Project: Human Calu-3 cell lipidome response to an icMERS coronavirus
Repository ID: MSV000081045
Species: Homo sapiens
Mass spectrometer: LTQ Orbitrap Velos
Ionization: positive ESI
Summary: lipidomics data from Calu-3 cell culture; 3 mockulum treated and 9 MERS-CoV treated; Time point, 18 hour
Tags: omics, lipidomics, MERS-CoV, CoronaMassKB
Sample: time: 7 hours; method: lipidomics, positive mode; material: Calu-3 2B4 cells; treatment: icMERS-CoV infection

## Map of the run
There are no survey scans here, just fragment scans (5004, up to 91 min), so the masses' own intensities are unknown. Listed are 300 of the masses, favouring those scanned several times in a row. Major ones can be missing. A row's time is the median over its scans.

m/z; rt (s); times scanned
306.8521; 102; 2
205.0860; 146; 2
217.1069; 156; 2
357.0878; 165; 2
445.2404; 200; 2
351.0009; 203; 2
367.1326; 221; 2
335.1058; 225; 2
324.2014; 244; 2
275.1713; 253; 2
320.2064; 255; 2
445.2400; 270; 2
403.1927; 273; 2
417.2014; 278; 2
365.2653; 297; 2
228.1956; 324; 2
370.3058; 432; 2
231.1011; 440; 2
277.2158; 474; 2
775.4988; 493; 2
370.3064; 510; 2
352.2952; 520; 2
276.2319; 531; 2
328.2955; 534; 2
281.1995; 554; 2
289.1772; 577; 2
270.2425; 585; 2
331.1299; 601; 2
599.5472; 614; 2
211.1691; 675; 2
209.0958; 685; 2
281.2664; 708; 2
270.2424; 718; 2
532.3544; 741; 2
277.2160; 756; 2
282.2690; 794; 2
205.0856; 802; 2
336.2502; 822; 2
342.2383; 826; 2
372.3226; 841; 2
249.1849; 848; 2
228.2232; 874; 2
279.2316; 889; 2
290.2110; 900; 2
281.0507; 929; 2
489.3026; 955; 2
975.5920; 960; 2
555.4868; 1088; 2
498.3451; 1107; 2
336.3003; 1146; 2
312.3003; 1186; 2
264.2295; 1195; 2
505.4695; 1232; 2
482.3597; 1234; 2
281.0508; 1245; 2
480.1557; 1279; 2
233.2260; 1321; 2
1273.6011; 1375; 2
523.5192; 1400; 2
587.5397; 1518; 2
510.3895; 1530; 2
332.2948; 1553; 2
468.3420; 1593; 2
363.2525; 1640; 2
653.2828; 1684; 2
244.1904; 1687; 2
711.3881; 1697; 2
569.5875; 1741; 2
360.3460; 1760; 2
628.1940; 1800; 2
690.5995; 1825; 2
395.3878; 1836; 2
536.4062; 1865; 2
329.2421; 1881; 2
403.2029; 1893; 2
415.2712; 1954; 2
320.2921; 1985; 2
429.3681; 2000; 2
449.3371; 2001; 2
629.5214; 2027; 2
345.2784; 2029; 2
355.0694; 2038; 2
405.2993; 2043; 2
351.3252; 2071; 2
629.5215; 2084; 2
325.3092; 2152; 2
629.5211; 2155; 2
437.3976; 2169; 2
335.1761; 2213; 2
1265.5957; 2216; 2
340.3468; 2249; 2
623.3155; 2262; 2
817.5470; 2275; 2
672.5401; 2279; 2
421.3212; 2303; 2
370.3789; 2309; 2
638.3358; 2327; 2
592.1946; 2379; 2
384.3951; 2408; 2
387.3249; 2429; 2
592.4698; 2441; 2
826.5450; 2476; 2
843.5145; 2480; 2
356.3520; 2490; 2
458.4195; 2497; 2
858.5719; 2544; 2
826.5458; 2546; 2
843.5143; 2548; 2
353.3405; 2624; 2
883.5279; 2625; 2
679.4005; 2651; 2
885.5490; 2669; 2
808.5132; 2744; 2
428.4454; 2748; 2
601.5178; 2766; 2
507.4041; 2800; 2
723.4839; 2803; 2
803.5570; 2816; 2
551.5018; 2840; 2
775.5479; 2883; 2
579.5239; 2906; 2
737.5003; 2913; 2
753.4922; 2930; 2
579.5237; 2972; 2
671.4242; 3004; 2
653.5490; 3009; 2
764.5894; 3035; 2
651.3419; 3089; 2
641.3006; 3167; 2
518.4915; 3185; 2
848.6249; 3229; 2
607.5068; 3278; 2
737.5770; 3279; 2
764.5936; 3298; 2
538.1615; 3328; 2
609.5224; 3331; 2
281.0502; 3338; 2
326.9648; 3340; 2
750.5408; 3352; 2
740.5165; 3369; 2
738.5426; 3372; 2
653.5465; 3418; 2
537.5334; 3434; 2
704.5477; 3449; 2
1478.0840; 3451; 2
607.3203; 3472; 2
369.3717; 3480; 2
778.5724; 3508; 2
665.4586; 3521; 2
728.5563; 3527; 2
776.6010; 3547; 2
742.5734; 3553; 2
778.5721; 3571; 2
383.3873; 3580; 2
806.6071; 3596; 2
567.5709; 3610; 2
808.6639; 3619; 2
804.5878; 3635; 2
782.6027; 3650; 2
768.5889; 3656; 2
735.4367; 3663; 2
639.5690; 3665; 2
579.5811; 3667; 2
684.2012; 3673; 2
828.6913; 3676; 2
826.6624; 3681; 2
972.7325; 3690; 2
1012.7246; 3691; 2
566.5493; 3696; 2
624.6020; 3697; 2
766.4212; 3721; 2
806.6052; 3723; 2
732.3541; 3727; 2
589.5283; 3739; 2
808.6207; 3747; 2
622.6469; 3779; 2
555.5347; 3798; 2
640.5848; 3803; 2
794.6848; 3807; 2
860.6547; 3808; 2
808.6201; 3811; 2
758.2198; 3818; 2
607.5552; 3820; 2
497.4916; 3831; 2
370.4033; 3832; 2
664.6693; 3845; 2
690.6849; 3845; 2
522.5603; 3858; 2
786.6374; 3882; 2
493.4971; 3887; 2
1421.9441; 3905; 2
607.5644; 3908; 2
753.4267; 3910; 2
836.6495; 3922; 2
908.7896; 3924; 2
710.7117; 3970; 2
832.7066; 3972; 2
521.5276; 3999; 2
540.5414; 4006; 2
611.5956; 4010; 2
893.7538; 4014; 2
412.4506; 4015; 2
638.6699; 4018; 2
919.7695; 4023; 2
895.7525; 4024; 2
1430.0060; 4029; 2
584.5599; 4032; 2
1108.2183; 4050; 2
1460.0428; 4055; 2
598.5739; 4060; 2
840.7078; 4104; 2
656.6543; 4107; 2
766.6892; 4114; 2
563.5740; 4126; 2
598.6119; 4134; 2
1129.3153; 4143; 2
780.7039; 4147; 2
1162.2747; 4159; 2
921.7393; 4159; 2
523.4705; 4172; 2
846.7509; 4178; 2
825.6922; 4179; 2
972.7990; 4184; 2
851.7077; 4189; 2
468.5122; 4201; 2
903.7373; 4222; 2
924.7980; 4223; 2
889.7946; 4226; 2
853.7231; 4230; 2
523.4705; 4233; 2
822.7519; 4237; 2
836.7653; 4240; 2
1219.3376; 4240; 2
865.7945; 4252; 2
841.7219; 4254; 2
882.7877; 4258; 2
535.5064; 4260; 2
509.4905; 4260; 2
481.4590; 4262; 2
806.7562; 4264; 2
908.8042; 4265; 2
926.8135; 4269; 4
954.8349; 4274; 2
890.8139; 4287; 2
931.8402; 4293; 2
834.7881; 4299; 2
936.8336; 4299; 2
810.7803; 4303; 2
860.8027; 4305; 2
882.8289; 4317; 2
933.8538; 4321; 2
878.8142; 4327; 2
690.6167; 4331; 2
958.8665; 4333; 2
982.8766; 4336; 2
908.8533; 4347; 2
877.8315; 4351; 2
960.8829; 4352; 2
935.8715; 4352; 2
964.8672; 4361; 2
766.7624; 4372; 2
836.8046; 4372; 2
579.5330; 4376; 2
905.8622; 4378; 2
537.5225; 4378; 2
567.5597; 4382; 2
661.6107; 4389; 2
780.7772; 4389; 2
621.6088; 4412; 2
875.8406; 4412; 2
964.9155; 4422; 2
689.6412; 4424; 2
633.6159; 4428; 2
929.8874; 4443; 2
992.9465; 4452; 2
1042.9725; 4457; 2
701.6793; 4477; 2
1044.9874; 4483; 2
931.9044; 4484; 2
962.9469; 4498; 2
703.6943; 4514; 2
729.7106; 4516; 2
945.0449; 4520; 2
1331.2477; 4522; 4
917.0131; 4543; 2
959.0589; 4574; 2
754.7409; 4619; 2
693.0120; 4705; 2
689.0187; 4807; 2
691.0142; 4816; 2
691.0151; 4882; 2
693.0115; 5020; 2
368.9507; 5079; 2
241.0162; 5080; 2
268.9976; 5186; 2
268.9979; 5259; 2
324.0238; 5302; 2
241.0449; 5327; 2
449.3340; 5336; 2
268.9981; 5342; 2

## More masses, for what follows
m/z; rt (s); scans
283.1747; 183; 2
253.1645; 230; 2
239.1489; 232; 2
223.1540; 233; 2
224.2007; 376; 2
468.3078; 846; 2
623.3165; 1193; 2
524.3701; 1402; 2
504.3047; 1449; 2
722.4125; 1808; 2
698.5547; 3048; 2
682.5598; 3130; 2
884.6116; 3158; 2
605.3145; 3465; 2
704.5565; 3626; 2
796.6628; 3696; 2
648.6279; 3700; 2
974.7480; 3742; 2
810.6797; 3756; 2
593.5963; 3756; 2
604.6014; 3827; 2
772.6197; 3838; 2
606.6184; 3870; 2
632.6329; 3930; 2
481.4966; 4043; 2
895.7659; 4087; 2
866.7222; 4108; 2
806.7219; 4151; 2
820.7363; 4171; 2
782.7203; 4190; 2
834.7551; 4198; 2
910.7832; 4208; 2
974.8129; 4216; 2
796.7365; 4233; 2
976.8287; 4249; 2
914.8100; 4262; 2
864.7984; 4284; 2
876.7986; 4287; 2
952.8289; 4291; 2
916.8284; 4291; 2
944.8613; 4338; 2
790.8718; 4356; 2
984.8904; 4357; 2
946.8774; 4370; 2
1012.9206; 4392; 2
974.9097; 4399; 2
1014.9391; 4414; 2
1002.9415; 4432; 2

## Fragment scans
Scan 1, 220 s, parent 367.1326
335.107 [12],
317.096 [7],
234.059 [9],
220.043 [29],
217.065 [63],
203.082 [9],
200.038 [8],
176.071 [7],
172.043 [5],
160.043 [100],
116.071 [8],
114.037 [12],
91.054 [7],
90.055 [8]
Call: Likely COC(=O)C(NC(=O)Cc1ccccc1)C1NC(C(=O)O)C(C)(C)S1 (C17H22N2O5S, [M+H]+). Estimated probability 0.72. Class: Carboxylic acids and derivatives.
Peak formulas, by exact mass:
- 335.107: C16H19N2O4S+ (CH4O lost)
- 317.096: C16H17N2O3S+
- 234.059: C12H12NO2S+
- 220.043: C11H10NO2S+
- 203.082: C11H11N2O2+
- 200.038: C8H10NO3S+
- 176.071: C10H10NO2+
- 172.043: C7H10NO2S+
- 160.043: C6H10NO2S+ (piece *C1NC(C(=O)O)C(C)(C)S1)
- 116.071: C5H10NO2+
- 114.037: C5H8NS+
- 91.054: C7H7+ benzyl/tropylium
- 90.055: C3H8NO2+
Structure candidates for C17H22N2O5S [M+H]+, most likely first:
- COC(=O)C(NC(=O)Cc1ccccc1)C1NC(C(=O)O)C(C)(C)S1 (0.72)
- not listed (0.28)

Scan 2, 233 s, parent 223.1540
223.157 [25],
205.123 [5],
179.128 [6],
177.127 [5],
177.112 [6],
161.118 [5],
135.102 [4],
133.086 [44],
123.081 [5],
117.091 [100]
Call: [M+H]+ of C10H22O5; best candidate, uncertain: 3,6,9,12-Tetraoxatetradecan-1-ol, CCOCCOCCOCCOCCO. Estimated probability 0.68. Class: Organooxygen compounds.
Peak formulas, by exact mass:
- 223.157: C10H23O5+ precursor
- 179.128: C8H19O4+ (C2H4O lost)
- 177.112: C8H17O4+ (C2H6O lost)
- 161.118: C8H17O3+ (C2H6O2 lost)
- 135.102: C6H15O3+ (C4H8O2 lost)
- 133.086: C6H13O3+ (C4H10O2 lost)
- 123.081: C8H11O+
- 117.091: C6H13O2+
Structure candidates for C10H22O5 [M+H]+, most likely first:
- 3,6,9,12-Tetraoxatetradecan-1-ol, CCOCCOCCOCCOCCO (0.68)
- not listed (0.32)

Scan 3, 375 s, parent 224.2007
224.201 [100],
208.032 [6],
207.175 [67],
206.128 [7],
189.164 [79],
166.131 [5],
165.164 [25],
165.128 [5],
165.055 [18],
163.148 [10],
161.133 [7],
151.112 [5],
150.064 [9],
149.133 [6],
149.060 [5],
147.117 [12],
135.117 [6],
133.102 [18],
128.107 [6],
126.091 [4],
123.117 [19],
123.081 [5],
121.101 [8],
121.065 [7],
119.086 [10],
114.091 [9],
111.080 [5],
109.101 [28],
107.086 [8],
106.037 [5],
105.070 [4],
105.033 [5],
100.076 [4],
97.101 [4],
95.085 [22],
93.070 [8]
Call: Tentatively the lipid FA 14:2 amide (C14H25NO, [M+H]+). Estimated probability 0.73.
Peak formulas, by exact mass:
- 224.201: C14H26NO+ precursor
- 207.175: C14H23O+ (NH3 lost)
- 189.164: C14H21+ (H2O + NH3 lost)
- 165.164: C12H21+ (C2H5NO lost)
- 165.128: C11H17O+ (C3H9N lost)
- 163.148: C12H19+ (C2H7NO lost)
- 161.133: C12H17+
- 151.112: C10H15O+ (C4H11N lost)
- 149.133: C11H17+ (C3H9NO lost)
- 147.117: C11H15+
- 135.117: C10H15+ (C4H11NO lost)
- 128.107: C7H14NO+ (C7H12 lost)
- 126.091: C7H12NO+ (C7H14 lost)
- 123.117: C9H15+
- 123.081: C8H11O+
- 121.101: C9H13+
- 121.065: C8H9O+
- 119.086: C9H11+
- 114.091: C6H12NO+
- 111.080: C7H11O+
- 109.101: C8H13+
- 107.086: C8H11+
- 105.070: C8H9+
- 100.076: C5H10NO+
- 97.101: C7H13+
- 95.085: C7H11+
- 93.070: C7H9+

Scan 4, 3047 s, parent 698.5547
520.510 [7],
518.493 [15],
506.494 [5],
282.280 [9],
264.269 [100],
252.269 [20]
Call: The fragments point to hexosylceramide: HexCer 18:1;O2/16:1, C40H75NO8, [M+H]+. Double-bond positions are not determined.
Peak formulas, by exact mass:
- 520.510: C34H66NO2+
- 518.493: C34H64NO2+
- 506.494: C33H64NO2+
- 282.280: C18H36NO+
- 264.269: C18H34N+
- 252.269: C17H34N+

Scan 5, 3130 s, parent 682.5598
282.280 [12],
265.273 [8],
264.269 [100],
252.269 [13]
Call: Probably HexCer 34:1;O2, C40H77NO8, as [M+H-H2O]+. Estimated probability 0.81.
Peak formulas, by exact mass:
- 282.280: C18H36NO+
- 264.269: C18H34N+
- 252.269: C17H34N+

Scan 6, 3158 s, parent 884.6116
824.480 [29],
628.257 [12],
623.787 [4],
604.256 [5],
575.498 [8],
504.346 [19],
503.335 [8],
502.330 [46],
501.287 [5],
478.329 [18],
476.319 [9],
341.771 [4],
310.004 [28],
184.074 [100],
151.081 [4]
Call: [M+H]+ of PC 44:9, C52H86NO8P (rule-based lipid annotation).
Peak formulas, by exact mass:
- 502.330: C26H49NO6P+
- 478.329: C24H49NO6P+
- 476.319: C31H42NO3+
- 184.074: C5H15NO4P+

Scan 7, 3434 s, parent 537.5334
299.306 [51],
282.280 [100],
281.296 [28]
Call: Tentatively N-[2-(hexadecanoylamino)ethyl]hexadecanamide, CCCCCCCCCCCCCCCC(=O)NCCNC(=O)CCCCCCCCCCCCCCC or a related isomer (C34H68N2O2, [M+H]+). Estimated probability 0.68. Class: Fatty Acyls.
Peak formulas, by exact mass:
- 299.306: C18H39N2O+
- 282.280: C18H36NO+
- 281.296: C18H37N2+

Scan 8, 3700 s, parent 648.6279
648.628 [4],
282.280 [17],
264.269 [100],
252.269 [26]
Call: Fragments are those of a ceramide. Mass fits Cer 18:1;O2/24:1, C42H81NO3, as [M+H]+.
Peak formulas, by exact mass:
- 648.628: C42H82NO3+ precursor
- 282.280: C18H36NO+
- 264.269: C18H34N+
- 252.269: C17H34N+

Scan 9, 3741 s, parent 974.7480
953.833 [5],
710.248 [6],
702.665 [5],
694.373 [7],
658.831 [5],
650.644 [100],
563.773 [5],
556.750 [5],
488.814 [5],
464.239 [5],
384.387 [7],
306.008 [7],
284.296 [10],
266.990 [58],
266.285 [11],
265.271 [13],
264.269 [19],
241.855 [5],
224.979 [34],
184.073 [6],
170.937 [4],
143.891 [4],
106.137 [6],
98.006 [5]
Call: Probably Hex2Cer 42:1;O2, C54H103NO13, as [M+H]+. Estimated probability 0.74.
Peak formulas, by exact mass:
- 702.665: C42H88NO6+
- 650.644: C42H84NO3+
- 284.296: C18H38NO+
- 266.285: C18H36N+
- 264.269: C18H34N+

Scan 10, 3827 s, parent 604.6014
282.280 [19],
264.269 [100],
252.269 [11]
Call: ceramide; Cer 18:1;O2/22:0; C40H79NO3; [M+H-H2O]+.
Peak formulas, by exact mass:
- 282.280: C18H36NO+
- 264.269: C18H34N+
- 252.269: C17H34N+

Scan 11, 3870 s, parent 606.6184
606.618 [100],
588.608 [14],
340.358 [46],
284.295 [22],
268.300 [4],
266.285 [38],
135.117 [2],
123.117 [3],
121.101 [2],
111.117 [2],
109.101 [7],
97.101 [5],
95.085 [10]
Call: Tentatively the lipid Cer 40:0;O2 (C40H81NO3, [M+H-H2O]+). Estimated probability 0.60.
Peak formulas, by exact mass:
- 606.618: C40H80NO2+ precursor
- 588.608: C40H78NO+ (H2O lost)
- 340.358: C22H46NO+
- 284.295: C18H38NO+
- 268.300: C18H38N+
- 266.285: C18H36N+
- 135.117: C10H15+
- 123.117: C9H15+
- 121.101: C9H13+
- 111.117: C8H15+
- 109.101: C8H13+
- 97.101: C7H13+
- 95.085: C7H11+

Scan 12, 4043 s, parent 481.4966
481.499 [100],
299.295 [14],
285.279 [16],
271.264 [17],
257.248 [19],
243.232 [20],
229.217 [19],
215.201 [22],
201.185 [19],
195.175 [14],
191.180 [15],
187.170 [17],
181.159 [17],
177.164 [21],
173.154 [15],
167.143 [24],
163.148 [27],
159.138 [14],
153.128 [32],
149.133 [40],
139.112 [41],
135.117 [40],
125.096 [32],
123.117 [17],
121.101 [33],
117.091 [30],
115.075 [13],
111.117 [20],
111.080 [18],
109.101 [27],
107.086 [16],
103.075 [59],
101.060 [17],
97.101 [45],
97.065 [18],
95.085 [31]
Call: Tentatively Methyl hentriacontanoate, CCCCCCCCCCCCCCCCCCCCCCCCCCCCCCC(=O)OC or a related isomer (C32H64O2, [M+H]+). Estimated probability 0.51.
Peak formulas, by exact mass:
- 481.499: C32H65O2+ precursor
- 299.295: C19H39O2+
- 285.279: C18H37O2+
- 271.264: C17H35O2+
- 257.248: C16H33O2+
- 243.232: C15H31O2+
- 229.217: C14H29O2+
- 215.201: C13H27O2+
- 201.185: C12H25O2+
- 195.175: C13H23O+
- 191.180: C14H23+
- 187.170: C11H23O2+
- 181.159: C12H21O+
- 177.164: C13H21+
- 173.154: C10H21O2+
- 167.143: C11H19O+
- 163.148: C12H19+
- 159.138: C9H19O2+
- 153.128: C10H17O+
- 149.133: C11H17+
- 139.112: C9H15O+
- 135.117: C10H15+
- 125.096: C8H13O+
- 123.117: C9H15+
- 121.101: C9H13+
- 117.091: C6H13O2+
- 115.075: C6H11O2+
- 111.117: C8H15+
- 111.080: C7H11O+
- 109.101: C8H13+
- 107.086: C8H11+
- 103.075: C5H11O2+
- 101.060: C5H9O2+
- 97.101: C7H13+
- 97.065: C6H9O+
- 95.085: C7H11+
Structure candidates for C32H64O2 [M+H]+, most likely first:
- Methyl hentriacontanoate, CCCCCCCCCCCCCCCCCCCCCCCCCCCCCCC(=O)OC (0.21)
- ethyl triacontanoate, CCCCCCCCCCCCCCCCCCCCCCCCCCCCCC(=O)OCC (0.05)
- hexyl hexacosanoate, CCCCCCCCCCCCCCCCCCCCCCCCCC(=O)OCCCCCC (0.04)
- not listed (0.70)

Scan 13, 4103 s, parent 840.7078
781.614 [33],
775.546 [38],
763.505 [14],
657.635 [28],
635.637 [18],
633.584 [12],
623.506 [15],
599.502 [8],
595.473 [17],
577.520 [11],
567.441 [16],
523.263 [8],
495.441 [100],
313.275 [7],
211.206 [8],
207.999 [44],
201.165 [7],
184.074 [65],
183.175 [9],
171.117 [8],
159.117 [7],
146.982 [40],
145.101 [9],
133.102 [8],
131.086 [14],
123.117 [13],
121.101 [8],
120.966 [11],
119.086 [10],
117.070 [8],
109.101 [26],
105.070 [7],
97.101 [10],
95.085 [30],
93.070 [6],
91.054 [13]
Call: triacylglycerol; TG 50:6; C53H90O6; [M+NH4]+.
Peak formulas, by exact mass:
- 657.635: C48H81+
- 635.637: C42H83O3+
- 633.584: C41H77O4+
- 623.506: C41H67O4+
- 599.502: C39H67O4+
- 595.473: C39H63O4+
- 577.520: C37H69O4+
- 567.441: C37H59O4+
- 495.441: C31H59O4+
- 313.275: C19H37O3+
- 211.206: C14H27O+
- 201.165: C15H21+
- 183.175: C12H23O+
- 171.117: C13H15+
- 159.117: C12H15+
- 145.101: C11H13+
- 133.102: C10H13+
- 131.086: C10H11+
- 123.117: C9H15+
- 121.101: C9H13+
- 119.086: C9H11+
- 117.070: C9H9+
- 109.101: C8H13+
- 105.070: C8H9+
- 97.101: C7H13+
- 95.085: C7H11+
- 93.070: C7H9+
- 91.054: C7H7+

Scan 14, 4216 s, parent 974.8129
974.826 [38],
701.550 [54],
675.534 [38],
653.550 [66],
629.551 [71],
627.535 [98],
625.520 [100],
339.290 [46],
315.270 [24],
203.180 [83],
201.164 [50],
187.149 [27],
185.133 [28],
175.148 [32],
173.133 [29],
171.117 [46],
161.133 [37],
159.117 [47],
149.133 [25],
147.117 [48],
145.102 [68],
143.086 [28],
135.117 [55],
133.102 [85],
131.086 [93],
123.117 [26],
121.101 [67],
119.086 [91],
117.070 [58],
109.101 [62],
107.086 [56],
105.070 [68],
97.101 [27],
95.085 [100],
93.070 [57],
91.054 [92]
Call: Level 3: TG 60:9 | C63H104O6 | [M+NH4]+. Only the total of carbons and double bonds is known.
Peak formulas, by exact mass:
- 974.826: C63H108NO6+ precursor
- 701.550: C47H73O4+
- 675.534: C45H71O4+
- 653.550: C43H73O4+
- 629.551: C41H73O4+
- 627.535: C41H71O4+
- 625.520: C41H69O4+
- 339.290: C21H39O3+
- 315.270: C22H35O+
- 203.180: C15H23+
- 201.164: C15H21+
- 187.149: C14H19+
- 185.133: C14H17+
- 175.148: C13H19+
- 173.133: C13H17+
- 171.117: C13H15+
- 161.133: C12H17+
- 159.117: C12H15+
- 149.133: C11H17+
- 147.117: C11H15+
- 145.102: C11H13+
- 143.086: C11H11+
- 135.117: C10H15+
- 133.102: C10H13+
- 131.086: C10H11+
- 123.117: C9H15+
- 121.101: C9H13+
- 119.086: C9H11+
- 117.070: C9H9+
- 109.101: C8H13+
- 107.086: C8H11+
- 105.070: C8H9+
- 97.101: C7H13+
- 95.085: C7H11+
- 93.070: C7H9+
- 91.054: C7H7+

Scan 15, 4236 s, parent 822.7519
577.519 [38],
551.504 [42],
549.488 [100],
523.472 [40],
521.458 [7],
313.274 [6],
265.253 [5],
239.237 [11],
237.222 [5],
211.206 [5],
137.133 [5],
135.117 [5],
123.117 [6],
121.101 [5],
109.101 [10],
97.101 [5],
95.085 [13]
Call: triacylglycerol; TG 48:1; C51H96O6; [M+NH4]+. Only the total of carbons and double bonds is known.
Peak formulas, by exact mass:
- 577.519: C37H69O4+
- 551.504: C35H67O4+
- 549.488: C35H65O4+
- 523.472: C33H63O4+
- 521.458: C33H61O4+
- 313.274: C19H37O3+
- 265.253: C18H33O+
- 239.237: C16H31O+
- 237.222: C16H29O+
- 211.206: C14H27O+
- 137.133: C10H17+
- 135.117: C10H15+
- 123.117: C9H15+
- 121.101: C9H13+
- 109.101: C8H13+
- 97.101: C7H13+
- 95.085: C7H11+

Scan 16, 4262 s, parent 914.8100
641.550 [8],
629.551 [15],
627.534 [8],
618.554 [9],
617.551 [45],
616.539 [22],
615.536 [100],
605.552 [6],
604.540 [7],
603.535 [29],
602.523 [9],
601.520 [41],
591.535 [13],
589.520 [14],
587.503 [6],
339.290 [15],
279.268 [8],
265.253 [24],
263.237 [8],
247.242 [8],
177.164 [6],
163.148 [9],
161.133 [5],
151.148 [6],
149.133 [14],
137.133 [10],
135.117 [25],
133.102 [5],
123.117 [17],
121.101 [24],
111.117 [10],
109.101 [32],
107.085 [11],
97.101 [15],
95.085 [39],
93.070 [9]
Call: [M+NH4]+ of TG 55:4, C58H104O6 (rule-based lipid annotation).
Peak formulas, by exact mass:
- 641.550: C42H73O4+
- 629.551: C41H73O4+
- 627.534: C41H71O4+
- 617.551: C40H73O4+
- 615.536: C40H71O4+
- 605.552: C39H73O4+
- 603.535: C39H71O4+
- 601.520: C39H69O4+
- 591.535: C38H71O4+
- 589.520: C38H69O4+
- 587.503: C38H67O4+
- 339.290: C21H39O3+
- 279.268: C19H35O+
- 265.253: C18H33O+
- 263.237: C18H31O+
- 247.242: C18H31+
- 177.164: C13H21+
- 163.148: C12H19+
- 161.133: C12H17+
- 151.148: C11H19+
- 149.133: C11H17+
- 137.133: C10H17+
- 135.117: C10H15+
- 133.102: C10H13+
- 123.117: C9H15+
- 121.101: C9H13+
- 111.117: C8H15+
- 109.101: C8H13+
- 107.085: C8H11+
- 97.101: C7H13+
- 95.085: C7H11+
- 93.070: C7H9+

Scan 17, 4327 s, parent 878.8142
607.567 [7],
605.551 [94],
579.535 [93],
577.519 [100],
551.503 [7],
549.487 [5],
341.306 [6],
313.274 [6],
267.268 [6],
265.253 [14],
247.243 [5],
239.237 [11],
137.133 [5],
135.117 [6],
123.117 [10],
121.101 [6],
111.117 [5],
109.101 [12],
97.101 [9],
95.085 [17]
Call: Lipid: TG 52:1 (C55H104O6, [M+NH4]+).
Peak formulas, by exact mass:
- 607.567: C39H75O4+
- 605.551: C39H73O4+
- 579.535: C37H71O4+
- 577.519: C37H69O4+
- 551.503: C35H67O4+
- 549.487: C35H65O4+
- 341.306: C21H41O3+
- 313.274: C19H37O3+
- 267.268: C18H35O+
- 265.253: C18H33O+
- 247.243: C18H31+
- 239.237: C16H31O+
- 137.133: C10H17+
- 135.117: C10H15+
- 123.117: C9H15+
- 121.101: C9H13+
- 111.117: C8H15+
- 109.101: C8H13+
- 97.101: C7H13+
- 95.085: C7H11+

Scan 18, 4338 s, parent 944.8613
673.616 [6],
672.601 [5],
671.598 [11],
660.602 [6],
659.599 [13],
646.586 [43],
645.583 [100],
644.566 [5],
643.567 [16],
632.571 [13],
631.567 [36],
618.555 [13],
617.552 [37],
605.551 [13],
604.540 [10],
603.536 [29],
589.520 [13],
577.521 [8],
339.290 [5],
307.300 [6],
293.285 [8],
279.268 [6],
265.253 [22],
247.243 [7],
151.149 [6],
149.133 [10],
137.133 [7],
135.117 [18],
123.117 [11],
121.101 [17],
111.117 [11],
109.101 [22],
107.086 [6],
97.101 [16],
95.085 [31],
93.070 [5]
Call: [M+NH4]+ of TG 57:3, C60H110O6 (rule-based lipid annotation).
Peak formulas, by exact mass:
- 673.616: C44H81O4+
- 671.598: C44H79O4+
- 659.599: C43H79O4+
- 645.583: C42H77O4+
- 643.567: C42H75O4+
- 631.567: C41H75O4+
- 617.552: C40H73O4+
- 605.551: C39H73O4+
- 603.536: C39H71O4+
- 589.520: C38H69O4+
- 577.521: C37H69O4+
- 339.290: C21H39O3+
- 307.300: C21H39O+
- 293.285: C20H37O+
- 279.268: C19H35O+
- 265.253: C18H33O+
- 247.243: C18H31+
- 151.149: C11H19+
- 149.133: C11H17+
- 137.133: C10H17+
- 135.117: C10H15+
- 123.117: C9H15+
- 121.101: C9H13+
- 111.117: C8H15+
- 109.101: C8H13+
- 107.086: C8H11+
- 97.101: C7H13+
- 95.085: C7H11+
- 93.070: C7H9+

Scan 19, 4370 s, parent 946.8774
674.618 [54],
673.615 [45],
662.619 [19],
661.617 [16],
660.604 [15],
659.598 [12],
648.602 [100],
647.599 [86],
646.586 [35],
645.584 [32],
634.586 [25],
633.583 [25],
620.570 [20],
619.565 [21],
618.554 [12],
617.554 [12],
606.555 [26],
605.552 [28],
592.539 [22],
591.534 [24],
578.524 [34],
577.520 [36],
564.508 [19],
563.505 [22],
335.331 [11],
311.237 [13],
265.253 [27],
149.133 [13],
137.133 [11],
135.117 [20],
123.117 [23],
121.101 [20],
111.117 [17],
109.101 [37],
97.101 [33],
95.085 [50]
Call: [M+NH4]+ of TG 57:2, C60H112O6 (rule-based lipid annotation). Only the total of carbons and double bonds is known.
Peak formulas, by exact mass:
- 673.615: C44H81O4+
- 661.617: C43H81O4+
- 660.604: C43H80O4+•
- 659.598: C43H79O4+
- 647.599: C42H79O4+
- 645.584: C42H77O4+
- 633.583: C41H77O4+
- 619.565: C40H75O4+
- 617.554: C40H73O4+
- 605.552: C39H73O4+
- 591.534: C38H71O4+
- 577.520: C37H69O4+
- 563.505: C36H67O4+
- 335.331: C23H43O+
- 311.237: C22H31O+
- 265.253: C18H33O+
- 149.133: C11H17+
- 137.133: C10H17+
- 135.117: C10H15+
- 123.117: C9H15+
- 121.101: C9H13+
- 111.117: C8H15+
- 109.101: C8H13+
- 97.101: C7H13+
- 95.085: C7H11+

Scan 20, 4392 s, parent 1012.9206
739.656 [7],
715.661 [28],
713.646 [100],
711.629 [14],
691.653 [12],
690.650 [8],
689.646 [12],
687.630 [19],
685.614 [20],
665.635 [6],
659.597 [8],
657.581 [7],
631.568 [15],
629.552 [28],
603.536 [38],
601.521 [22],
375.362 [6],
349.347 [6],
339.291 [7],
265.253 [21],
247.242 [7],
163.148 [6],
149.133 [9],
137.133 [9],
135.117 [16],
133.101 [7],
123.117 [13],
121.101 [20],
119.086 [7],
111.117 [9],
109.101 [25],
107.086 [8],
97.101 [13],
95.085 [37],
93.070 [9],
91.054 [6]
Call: triacylglycerol; TG 62:4; C65H118O6; [M+NH4]+.
Peak formulas, by exact mass:
- 715.661: C47H87O4+
- 713.646: C47H85O4+
- 711.629: C47H83O4+
- 689.646: C45H85O4+
- 687.630: C45H83O4+
- 685.614: C45H81O4+
- 659.597: C43H79O4+
- 657.581: C43H77O4+
- 631.568: C41H75O4+
- 629.552: C41H73O4+
- 603.536: C39H71O4+
- 601.521: C39H69O4+
- 375.362: C26H47O+
- 349.347: C24H45O+
- 339.291: C21H39O3+
- 265.253: C18H33O+
- 247.242: C18H31+
- 163.148: C12H19+
- 149.133: C11H17+
- 137.133: C10H17+
- 135.117: C10H15+
- 133.101: C10H13+
- 123.117: C9H15+
- 121.101: C9H13+
- 119.086: C9H11+
- 111.117: C8H15+
- 109.101: C8H13+
- 107.086: C8H11+
- 97.101: C7H13+
- 95.085: C7H11+
- 93.070: C7H9+
- 91.054: C7H7+

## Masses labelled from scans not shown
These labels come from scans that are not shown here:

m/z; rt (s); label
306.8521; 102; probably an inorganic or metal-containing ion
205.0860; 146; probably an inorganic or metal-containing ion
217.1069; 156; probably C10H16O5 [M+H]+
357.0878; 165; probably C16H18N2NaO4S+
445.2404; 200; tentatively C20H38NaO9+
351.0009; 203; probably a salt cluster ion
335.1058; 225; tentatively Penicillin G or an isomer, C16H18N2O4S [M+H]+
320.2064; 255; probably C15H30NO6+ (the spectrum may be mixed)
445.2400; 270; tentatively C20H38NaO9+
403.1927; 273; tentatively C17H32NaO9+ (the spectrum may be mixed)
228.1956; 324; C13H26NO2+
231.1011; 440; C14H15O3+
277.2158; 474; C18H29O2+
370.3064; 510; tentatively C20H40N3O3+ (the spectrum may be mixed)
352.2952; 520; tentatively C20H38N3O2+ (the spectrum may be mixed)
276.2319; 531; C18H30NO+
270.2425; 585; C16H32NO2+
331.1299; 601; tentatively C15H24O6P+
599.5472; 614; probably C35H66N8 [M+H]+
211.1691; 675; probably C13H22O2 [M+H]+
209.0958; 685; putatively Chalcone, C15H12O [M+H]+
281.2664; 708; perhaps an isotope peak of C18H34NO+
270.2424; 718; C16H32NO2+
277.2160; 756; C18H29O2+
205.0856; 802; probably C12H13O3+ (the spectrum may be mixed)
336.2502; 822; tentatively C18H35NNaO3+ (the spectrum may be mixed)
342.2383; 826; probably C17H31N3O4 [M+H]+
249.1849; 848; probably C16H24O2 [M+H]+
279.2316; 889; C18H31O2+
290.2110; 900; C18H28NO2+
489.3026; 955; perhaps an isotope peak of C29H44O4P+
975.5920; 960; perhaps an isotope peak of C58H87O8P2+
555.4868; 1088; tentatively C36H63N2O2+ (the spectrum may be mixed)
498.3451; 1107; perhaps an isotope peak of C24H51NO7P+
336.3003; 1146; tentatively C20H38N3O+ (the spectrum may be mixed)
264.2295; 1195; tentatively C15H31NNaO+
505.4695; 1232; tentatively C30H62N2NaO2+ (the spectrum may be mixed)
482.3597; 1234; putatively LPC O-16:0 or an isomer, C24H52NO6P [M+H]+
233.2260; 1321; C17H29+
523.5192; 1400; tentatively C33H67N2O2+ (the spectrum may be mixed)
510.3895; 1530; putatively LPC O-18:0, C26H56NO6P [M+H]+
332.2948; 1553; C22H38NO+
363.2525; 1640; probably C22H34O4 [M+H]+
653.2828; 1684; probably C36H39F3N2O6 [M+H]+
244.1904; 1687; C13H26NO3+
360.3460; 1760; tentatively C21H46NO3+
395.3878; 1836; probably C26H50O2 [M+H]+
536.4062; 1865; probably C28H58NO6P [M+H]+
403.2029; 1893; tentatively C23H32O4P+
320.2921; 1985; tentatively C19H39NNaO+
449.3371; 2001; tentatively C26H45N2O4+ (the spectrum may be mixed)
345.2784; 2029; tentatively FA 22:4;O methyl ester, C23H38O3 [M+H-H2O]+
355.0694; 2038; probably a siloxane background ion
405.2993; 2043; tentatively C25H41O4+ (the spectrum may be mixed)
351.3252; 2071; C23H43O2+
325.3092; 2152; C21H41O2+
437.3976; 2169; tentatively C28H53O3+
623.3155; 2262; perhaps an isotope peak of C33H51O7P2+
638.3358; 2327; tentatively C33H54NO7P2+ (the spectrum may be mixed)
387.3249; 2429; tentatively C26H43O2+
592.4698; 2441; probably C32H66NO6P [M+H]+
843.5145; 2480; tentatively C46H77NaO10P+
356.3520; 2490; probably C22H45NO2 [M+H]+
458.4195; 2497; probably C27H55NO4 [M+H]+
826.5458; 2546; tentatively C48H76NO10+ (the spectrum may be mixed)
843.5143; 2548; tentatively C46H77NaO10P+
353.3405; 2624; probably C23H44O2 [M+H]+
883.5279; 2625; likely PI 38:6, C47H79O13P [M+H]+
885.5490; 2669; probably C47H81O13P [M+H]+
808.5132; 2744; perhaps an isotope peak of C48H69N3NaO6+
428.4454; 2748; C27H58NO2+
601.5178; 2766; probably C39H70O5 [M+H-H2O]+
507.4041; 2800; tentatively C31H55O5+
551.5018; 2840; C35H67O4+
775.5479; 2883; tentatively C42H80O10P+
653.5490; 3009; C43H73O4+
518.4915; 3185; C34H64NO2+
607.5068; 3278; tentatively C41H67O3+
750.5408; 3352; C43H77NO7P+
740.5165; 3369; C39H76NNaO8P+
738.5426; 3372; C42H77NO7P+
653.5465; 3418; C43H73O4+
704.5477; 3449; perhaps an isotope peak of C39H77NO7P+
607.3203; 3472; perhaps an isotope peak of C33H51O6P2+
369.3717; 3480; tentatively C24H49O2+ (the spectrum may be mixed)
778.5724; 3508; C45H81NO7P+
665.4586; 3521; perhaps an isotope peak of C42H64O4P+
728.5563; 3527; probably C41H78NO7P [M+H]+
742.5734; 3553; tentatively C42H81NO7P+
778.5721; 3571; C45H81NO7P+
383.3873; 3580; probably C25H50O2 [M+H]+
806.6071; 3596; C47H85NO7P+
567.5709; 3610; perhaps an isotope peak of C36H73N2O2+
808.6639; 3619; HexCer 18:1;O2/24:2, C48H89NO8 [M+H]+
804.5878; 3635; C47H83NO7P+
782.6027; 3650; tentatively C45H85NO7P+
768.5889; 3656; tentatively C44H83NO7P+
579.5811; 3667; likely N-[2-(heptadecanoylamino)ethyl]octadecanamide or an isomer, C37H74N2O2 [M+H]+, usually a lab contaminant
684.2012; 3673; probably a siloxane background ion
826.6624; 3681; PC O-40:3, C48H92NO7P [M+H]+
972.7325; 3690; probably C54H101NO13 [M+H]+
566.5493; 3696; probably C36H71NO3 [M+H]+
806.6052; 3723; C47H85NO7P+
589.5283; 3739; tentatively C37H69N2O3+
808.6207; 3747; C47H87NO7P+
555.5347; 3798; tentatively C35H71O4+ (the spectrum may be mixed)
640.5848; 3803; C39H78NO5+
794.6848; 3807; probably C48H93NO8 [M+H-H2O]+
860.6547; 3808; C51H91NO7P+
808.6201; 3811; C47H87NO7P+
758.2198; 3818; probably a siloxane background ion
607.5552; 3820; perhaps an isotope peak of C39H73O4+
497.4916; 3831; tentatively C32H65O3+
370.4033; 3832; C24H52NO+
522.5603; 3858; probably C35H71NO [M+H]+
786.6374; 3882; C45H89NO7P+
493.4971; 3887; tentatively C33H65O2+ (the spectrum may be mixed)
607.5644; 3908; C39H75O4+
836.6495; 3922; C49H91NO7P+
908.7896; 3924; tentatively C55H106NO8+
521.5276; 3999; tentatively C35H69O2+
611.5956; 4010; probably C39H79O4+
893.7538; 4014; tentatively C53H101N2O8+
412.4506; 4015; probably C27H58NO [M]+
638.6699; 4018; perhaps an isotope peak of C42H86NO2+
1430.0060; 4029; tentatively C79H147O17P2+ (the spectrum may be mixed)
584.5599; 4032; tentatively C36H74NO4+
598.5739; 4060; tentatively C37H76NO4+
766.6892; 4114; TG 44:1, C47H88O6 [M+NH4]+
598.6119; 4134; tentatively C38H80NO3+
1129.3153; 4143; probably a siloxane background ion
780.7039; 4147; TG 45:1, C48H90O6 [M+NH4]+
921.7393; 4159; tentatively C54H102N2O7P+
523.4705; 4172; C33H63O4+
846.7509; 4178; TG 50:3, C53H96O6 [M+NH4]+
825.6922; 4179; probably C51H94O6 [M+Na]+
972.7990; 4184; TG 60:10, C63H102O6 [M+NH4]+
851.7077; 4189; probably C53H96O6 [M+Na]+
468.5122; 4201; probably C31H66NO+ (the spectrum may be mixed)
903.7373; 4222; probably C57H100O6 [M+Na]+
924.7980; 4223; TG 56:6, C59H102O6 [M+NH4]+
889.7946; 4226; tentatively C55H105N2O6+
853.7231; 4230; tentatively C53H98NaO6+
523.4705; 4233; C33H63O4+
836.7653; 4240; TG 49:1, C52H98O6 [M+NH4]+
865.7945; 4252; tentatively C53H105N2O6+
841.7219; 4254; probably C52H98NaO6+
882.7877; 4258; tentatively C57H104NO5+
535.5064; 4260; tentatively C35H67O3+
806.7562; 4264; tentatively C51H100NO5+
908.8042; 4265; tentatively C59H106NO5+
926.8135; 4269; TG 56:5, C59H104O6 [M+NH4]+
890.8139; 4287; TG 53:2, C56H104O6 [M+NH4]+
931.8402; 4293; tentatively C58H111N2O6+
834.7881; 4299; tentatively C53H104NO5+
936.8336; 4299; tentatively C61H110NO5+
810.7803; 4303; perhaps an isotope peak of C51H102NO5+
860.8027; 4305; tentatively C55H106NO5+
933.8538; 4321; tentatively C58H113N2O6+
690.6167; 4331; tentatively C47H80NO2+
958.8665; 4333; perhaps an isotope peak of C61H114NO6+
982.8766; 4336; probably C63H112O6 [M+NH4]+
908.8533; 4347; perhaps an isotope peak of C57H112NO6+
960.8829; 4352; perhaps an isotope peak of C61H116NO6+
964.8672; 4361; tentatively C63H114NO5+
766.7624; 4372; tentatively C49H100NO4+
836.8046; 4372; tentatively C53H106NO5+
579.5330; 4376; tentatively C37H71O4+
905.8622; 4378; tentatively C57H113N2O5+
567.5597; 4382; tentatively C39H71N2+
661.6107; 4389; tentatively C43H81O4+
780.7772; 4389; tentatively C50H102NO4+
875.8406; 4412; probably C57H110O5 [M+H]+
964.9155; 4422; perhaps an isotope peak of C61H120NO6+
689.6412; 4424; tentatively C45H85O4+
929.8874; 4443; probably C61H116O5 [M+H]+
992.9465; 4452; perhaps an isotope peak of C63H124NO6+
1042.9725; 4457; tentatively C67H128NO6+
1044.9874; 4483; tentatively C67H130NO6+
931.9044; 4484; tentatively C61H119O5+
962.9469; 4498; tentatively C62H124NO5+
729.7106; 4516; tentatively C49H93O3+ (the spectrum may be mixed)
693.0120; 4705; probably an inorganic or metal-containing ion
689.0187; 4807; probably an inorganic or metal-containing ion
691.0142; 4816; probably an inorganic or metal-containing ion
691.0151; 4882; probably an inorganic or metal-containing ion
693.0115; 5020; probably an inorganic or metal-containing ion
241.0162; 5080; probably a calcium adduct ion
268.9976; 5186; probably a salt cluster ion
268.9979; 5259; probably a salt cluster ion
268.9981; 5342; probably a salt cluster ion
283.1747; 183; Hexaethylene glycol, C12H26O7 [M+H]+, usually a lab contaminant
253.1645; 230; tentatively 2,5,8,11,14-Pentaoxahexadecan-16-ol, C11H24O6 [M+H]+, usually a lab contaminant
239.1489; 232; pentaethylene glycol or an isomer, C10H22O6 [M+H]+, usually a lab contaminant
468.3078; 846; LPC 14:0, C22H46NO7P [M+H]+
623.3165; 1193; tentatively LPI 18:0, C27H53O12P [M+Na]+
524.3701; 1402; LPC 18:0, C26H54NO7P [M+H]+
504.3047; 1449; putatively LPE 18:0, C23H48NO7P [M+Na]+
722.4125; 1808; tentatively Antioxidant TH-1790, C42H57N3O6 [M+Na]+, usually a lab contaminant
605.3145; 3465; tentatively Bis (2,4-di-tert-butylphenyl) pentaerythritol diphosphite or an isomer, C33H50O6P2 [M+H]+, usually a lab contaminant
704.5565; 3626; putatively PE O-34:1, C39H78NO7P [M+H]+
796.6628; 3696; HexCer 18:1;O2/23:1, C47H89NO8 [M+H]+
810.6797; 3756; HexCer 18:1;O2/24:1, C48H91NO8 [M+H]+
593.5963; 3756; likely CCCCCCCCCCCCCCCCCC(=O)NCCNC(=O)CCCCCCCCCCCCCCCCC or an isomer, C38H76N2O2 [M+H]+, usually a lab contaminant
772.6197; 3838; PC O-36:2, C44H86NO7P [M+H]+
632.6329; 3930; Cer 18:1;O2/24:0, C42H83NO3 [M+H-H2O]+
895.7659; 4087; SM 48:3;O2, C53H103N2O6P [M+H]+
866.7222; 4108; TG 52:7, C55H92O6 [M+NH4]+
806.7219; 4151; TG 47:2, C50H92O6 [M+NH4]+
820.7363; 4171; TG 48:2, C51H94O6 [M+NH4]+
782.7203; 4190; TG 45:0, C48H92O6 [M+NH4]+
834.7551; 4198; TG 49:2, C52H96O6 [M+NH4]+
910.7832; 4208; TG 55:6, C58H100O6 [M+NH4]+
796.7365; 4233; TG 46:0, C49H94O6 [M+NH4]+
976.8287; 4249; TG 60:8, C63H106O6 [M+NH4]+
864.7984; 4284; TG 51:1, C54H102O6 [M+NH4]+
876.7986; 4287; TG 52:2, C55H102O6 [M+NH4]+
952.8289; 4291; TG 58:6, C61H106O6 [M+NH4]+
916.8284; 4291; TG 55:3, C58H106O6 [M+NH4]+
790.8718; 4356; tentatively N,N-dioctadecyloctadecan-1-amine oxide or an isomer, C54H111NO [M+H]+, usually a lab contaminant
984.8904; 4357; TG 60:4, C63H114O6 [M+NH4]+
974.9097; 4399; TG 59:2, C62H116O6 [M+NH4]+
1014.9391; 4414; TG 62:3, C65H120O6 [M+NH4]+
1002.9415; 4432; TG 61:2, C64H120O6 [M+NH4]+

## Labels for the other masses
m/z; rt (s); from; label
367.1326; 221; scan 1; likely COC(=O)C(NC(=O)Cc1ccccc1)C1NC(C(=O)O)C(C)(C)S1, C17H22N2O5S [M+H]+
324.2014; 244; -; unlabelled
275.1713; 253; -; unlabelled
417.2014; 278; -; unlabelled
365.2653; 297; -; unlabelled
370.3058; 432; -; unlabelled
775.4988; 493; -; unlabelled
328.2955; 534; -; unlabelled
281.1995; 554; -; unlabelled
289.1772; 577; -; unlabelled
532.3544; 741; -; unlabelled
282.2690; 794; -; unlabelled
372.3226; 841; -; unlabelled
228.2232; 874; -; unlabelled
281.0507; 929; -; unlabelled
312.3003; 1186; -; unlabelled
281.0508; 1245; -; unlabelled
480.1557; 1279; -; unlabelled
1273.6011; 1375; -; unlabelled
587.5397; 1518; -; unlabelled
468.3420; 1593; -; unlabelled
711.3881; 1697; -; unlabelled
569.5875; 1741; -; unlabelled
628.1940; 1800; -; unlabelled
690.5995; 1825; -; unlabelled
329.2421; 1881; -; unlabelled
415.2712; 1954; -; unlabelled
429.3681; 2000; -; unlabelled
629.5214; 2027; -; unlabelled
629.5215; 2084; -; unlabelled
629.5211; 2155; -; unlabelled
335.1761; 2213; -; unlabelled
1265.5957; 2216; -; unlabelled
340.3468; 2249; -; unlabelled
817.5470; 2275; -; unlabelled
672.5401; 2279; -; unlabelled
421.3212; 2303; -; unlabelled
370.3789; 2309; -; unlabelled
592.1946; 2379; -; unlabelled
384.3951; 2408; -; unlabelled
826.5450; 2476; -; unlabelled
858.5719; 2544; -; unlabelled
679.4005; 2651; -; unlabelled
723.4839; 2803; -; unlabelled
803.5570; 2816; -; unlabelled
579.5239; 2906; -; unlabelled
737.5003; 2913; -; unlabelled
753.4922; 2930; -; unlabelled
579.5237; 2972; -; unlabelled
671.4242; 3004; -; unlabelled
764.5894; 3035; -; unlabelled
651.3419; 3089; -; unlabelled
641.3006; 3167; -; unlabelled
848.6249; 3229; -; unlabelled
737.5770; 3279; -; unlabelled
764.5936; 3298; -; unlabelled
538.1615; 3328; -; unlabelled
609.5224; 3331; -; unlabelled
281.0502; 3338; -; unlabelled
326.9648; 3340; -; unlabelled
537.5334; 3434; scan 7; tentatively N-[2-(hexadecanoylamino)ethyl]hexadecanamide or an isomer, C34H68N2O2 [M+H]+, usually a lab contaminant
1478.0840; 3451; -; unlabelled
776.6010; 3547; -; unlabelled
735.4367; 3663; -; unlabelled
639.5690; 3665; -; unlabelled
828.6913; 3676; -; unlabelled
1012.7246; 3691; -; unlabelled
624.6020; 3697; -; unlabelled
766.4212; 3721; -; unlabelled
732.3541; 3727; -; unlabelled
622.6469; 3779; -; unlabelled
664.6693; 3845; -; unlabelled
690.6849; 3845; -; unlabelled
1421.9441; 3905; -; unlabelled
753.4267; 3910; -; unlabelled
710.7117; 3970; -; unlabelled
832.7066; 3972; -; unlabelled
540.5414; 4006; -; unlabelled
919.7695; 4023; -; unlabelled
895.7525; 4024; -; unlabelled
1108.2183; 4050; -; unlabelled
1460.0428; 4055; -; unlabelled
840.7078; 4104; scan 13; TG 50:6, C53H90O6 [M+NH4]+
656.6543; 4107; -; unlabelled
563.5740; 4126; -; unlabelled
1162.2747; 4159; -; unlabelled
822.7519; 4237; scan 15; TG 48:1, C51H96O6 [M+NH4]+
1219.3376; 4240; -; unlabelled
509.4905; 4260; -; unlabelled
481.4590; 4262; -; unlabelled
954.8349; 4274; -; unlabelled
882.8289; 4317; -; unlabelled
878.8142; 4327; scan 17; TG 52:1, C55H104O6 [M+NH4]+
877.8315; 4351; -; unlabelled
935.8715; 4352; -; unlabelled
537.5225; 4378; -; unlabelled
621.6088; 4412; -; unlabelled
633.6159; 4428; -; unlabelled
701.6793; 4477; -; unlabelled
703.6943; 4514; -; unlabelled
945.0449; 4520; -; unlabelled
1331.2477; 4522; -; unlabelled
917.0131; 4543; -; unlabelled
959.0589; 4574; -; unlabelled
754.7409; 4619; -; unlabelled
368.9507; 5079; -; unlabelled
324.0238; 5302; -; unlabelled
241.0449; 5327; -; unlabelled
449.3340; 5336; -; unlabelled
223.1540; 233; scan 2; tentatively 3,6,9,12-Tetraoxatetradecan-1-ol, C10H22O5 [M+H]+, usually a lab contaminant
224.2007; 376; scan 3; tentatively FA 14:2 amide, C14H25NO [M+H]+
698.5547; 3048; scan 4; HexCer 18:1;O2/16:1, C40H75NO8 [M+H]+
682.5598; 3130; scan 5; likely HexCer 34:1;O2, C40H77NO8 [M+H-H2O]+
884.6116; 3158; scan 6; PC 44:9, C52H86NO8P [M+H]+
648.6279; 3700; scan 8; Cer 18:1;O2/24:1, C42H81NO3 [M+H]+
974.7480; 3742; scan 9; likely Hex2Cer 42:1;O2, C54H103NO13 [M+H]+
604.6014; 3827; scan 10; Cer 18:1;O2/22:0, C40H79NO3 [M+H-H2O]+
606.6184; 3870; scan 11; tentatively Cer 40:0;O2, C40H81NO3 [M+H-H2O]+
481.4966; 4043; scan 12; tentatively Methyl hentriacontanoate or an isomer, C32H64O2 [M+H]+
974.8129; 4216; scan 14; TG 60:9, C63H104O6 [M+NH4]+
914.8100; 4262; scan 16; TG 55:4, C58H104O6 [M+NH4]+
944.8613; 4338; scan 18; TG 57:3, C60H110O6 [M+NH4]+
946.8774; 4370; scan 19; TG 57:2, C60H112O6 [M+NH4]+
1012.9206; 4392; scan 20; TG 62:4, C65H118O6 [M+NH4]+

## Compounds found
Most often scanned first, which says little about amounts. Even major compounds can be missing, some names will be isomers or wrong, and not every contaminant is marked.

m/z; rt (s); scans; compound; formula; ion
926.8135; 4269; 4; TG 56:5; C59H104O6; [M+NH4]+
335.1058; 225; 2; tentatively Penicillin G or an isomer; C16H18N2O4S; [M+H]+
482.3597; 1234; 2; putatively LPC O-16:0 or an isomer; C24H52NO6P; [M+H]+
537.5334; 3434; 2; tentatively N-[2-(hexadecanoylamino)ethyl]hexadecanamide or an isomer, usually a lab contaminant; C34H68N2O2; [M+H]+
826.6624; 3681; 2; PC O-40:3; C48H92NO7P; [M+H]+
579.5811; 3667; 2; likely N-[2-(heptadecanoylamino)ethyl]octadecanamide or an isomer, usually a lab contaminant; C37H74N2O2; [M+H]+
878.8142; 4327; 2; TG 52:1; C55H104O6; [M+NH4]+
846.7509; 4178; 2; TG 50:3; C53H96O6; [M+NH4]+
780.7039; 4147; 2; TG 45:1; C48H90O6; [M+NH4]+
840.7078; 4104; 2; TG 50:6; C53H90O6; [M+NH4]+
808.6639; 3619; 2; HexCer 18:1;O2/24:2; C48H89NO8; [M+H]+
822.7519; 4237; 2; TG 48:1; C51H96O6; [M+NH4]+
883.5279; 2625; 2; likely PI 38:6; C47H79O13P; [M+H]+
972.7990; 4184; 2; TG 60:10; C63H102O6; [M+NH4]+
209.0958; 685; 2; putatively Chalcone; C15H12O; [M+H]+
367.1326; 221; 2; likely COC(=O)C(NC(=O)Cc1ccccc1)C1NC(C(=O)O)C(C)(C)S1; C17H22N2O5S; [M+H]+
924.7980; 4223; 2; TG 56:6; C59H102O6; [M+NH4]+
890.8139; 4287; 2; TG 53:2; C56H104O6; [M+NH4]+
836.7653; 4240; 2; TG 49:1; C52H98O6; [M+NH4]+
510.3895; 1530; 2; putatively LPC O-18:0; C26H56NO6P; [M+H]+
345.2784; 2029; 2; tentatively FA 22:4;O methyl ester; C23H38O3; [M+H-H2O]+
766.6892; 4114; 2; TG 44:1; C47H88O6; [M+NH4]+
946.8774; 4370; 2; TG 57:2; C60H112O6; [M+NH4]+
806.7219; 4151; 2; TG 47:2; C50H92O6; [M+NH4]+
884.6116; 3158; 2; PC 44:9; C52H86NO8P; [M+H]+
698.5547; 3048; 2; HexCer 18:1;O2/16:1; C40H75NO8; [M+H]+
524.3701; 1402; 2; LPC 18:0; C26H54NO7P; [M+H]+
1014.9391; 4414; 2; TG 62:3; C65H120O6; [M+NH4]+
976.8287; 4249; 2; TG 60:8; C63H106O6; [M+NH4]+
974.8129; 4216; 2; TG 60:9; C63H104O6; [M+NH4]+
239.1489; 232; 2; pentaethylene glycol or an isomer, usually a lab contaminant; C10H22O6; [M+H]+
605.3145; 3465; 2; tentatively Bis (2,4-di-tert-butylphenyl) pentaerythritol diphosphite or an isomer, usually a lab contaminant; C33H50O6P2; [M+H]+
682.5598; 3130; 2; likely HexCer 34:1;O2; C40H77NO8; [M+H-H2O]+
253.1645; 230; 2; tentatively 2,5,8,11,14-Pentaoxahexadecan-16-ol, usually a lab contaminant; C11H24O6; [M+H]+
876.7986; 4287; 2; TG 52:2; C55H102O6; [M+NH4]+
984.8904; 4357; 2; TG 60:4; C63H114O6; [M+NH4]+
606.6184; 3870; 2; tentatively Cer 40:0;O2; C40H81NO3; [M+H-H2O]+
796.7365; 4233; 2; TG 46:0; C49H94O6; [M+NH4]+
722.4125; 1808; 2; tentatively Antioxidant TH-1790, usually a lab contaminant; C42H57N3O6; [M+Na]+
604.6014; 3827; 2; Cer 18:1;O2/22:0; C40H79NO3; [M+H-H2O]+
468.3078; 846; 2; LPC 14:0; C22H46NO7P; [M+H]+
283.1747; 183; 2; Hexaethylene glycol, usually a lab contaminant; C12H26O7; [M+H]+
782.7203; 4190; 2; TG 45:0; C48H92O6; [M+NH4]+
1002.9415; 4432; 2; TG 61:2; C64H120O6; [M+NH4]+
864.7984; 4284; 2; TG 51:1; C54H102O6; [M+NH4]+
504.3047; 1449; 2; putatively LPE 18:0; C23H48NO7P; [M+Na]+
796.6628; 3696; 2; HexCer 18:1;O2/23:1; C47H89NO8; [M+H]+
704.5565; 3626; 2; putatively PE O-34:1; C39H78NO7P; [M+H]+
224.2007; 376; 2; tentatively FA 14:2 amide; C14H25NO; [M+H]+
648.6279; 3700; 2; Cer 18:1;O2/24:1; C42H81NO3; [M+H]+
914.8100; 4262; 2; TG 55:4; C58H104O6; [M+NH4]+
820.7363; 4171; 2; TG 48:2; C51H94O6; [M+NH4]+
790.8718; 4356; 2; tentatively N,N-dioctadecyloctadecan-1-amine oxide or an isomer, usually a lab contaminant; C54H111NO; [M+H]+
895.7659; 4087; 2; SM 48:3;O2; C53H103N2O6P; [M+H]+
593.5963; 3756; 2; likely CCCCCCCCCCCCCCCCCC(=O)NCCNC(=O)CCCCCCCCCCCCCCCCC or an isomer, usually a lab contaminant; C38H76N2O2; [M+H]+
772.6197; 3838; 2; PC O-36:2; C44H86NO7P; [M+H]+
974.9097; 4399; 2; TG 59:2; C62H116O6; [M+NH4]+
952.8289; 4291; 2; TG 58:6; C61H106O6; [M+NH4]+
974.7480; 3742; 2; likely Hex2Cer 42:1;O2; C54H103NO13; [M+H]+
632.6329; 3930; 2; Cer 18:1;O2/24:0; C42H83NO3; [M+H-H2O]+
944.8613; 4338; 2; TG 57:3; C60H110O6; [M+NH4]+
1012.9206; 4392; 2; TG 62:4; C65H118O6; [M+NH4]+
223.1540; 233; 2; tentatively 3,6,9,12-Tetraoxatetradecan-1-ol, usually a lab contaminant; C10H22O5; [M+H]+
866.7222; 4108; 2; TG 52:7; C55H92O6; [M+NH4]+
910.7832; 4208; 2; TG 55:6; C58H100O6; [M+NH4]+
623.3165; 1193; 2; tentatively LPI 18:0; C27H53O12P; [M+Na]+
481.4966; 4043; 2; tentatively Methyl hentriacontanoate or an isomer; C32H64O2; [M+H]+
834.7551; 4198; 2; TG 49:2; C52H96O6; [M+NH4]+
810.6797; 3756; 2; HexCer 18:1;O2/24:1; C48H91NO8; [M+H]+
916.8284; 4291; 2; TG 55:3; C58H106O6; [M+NH4]+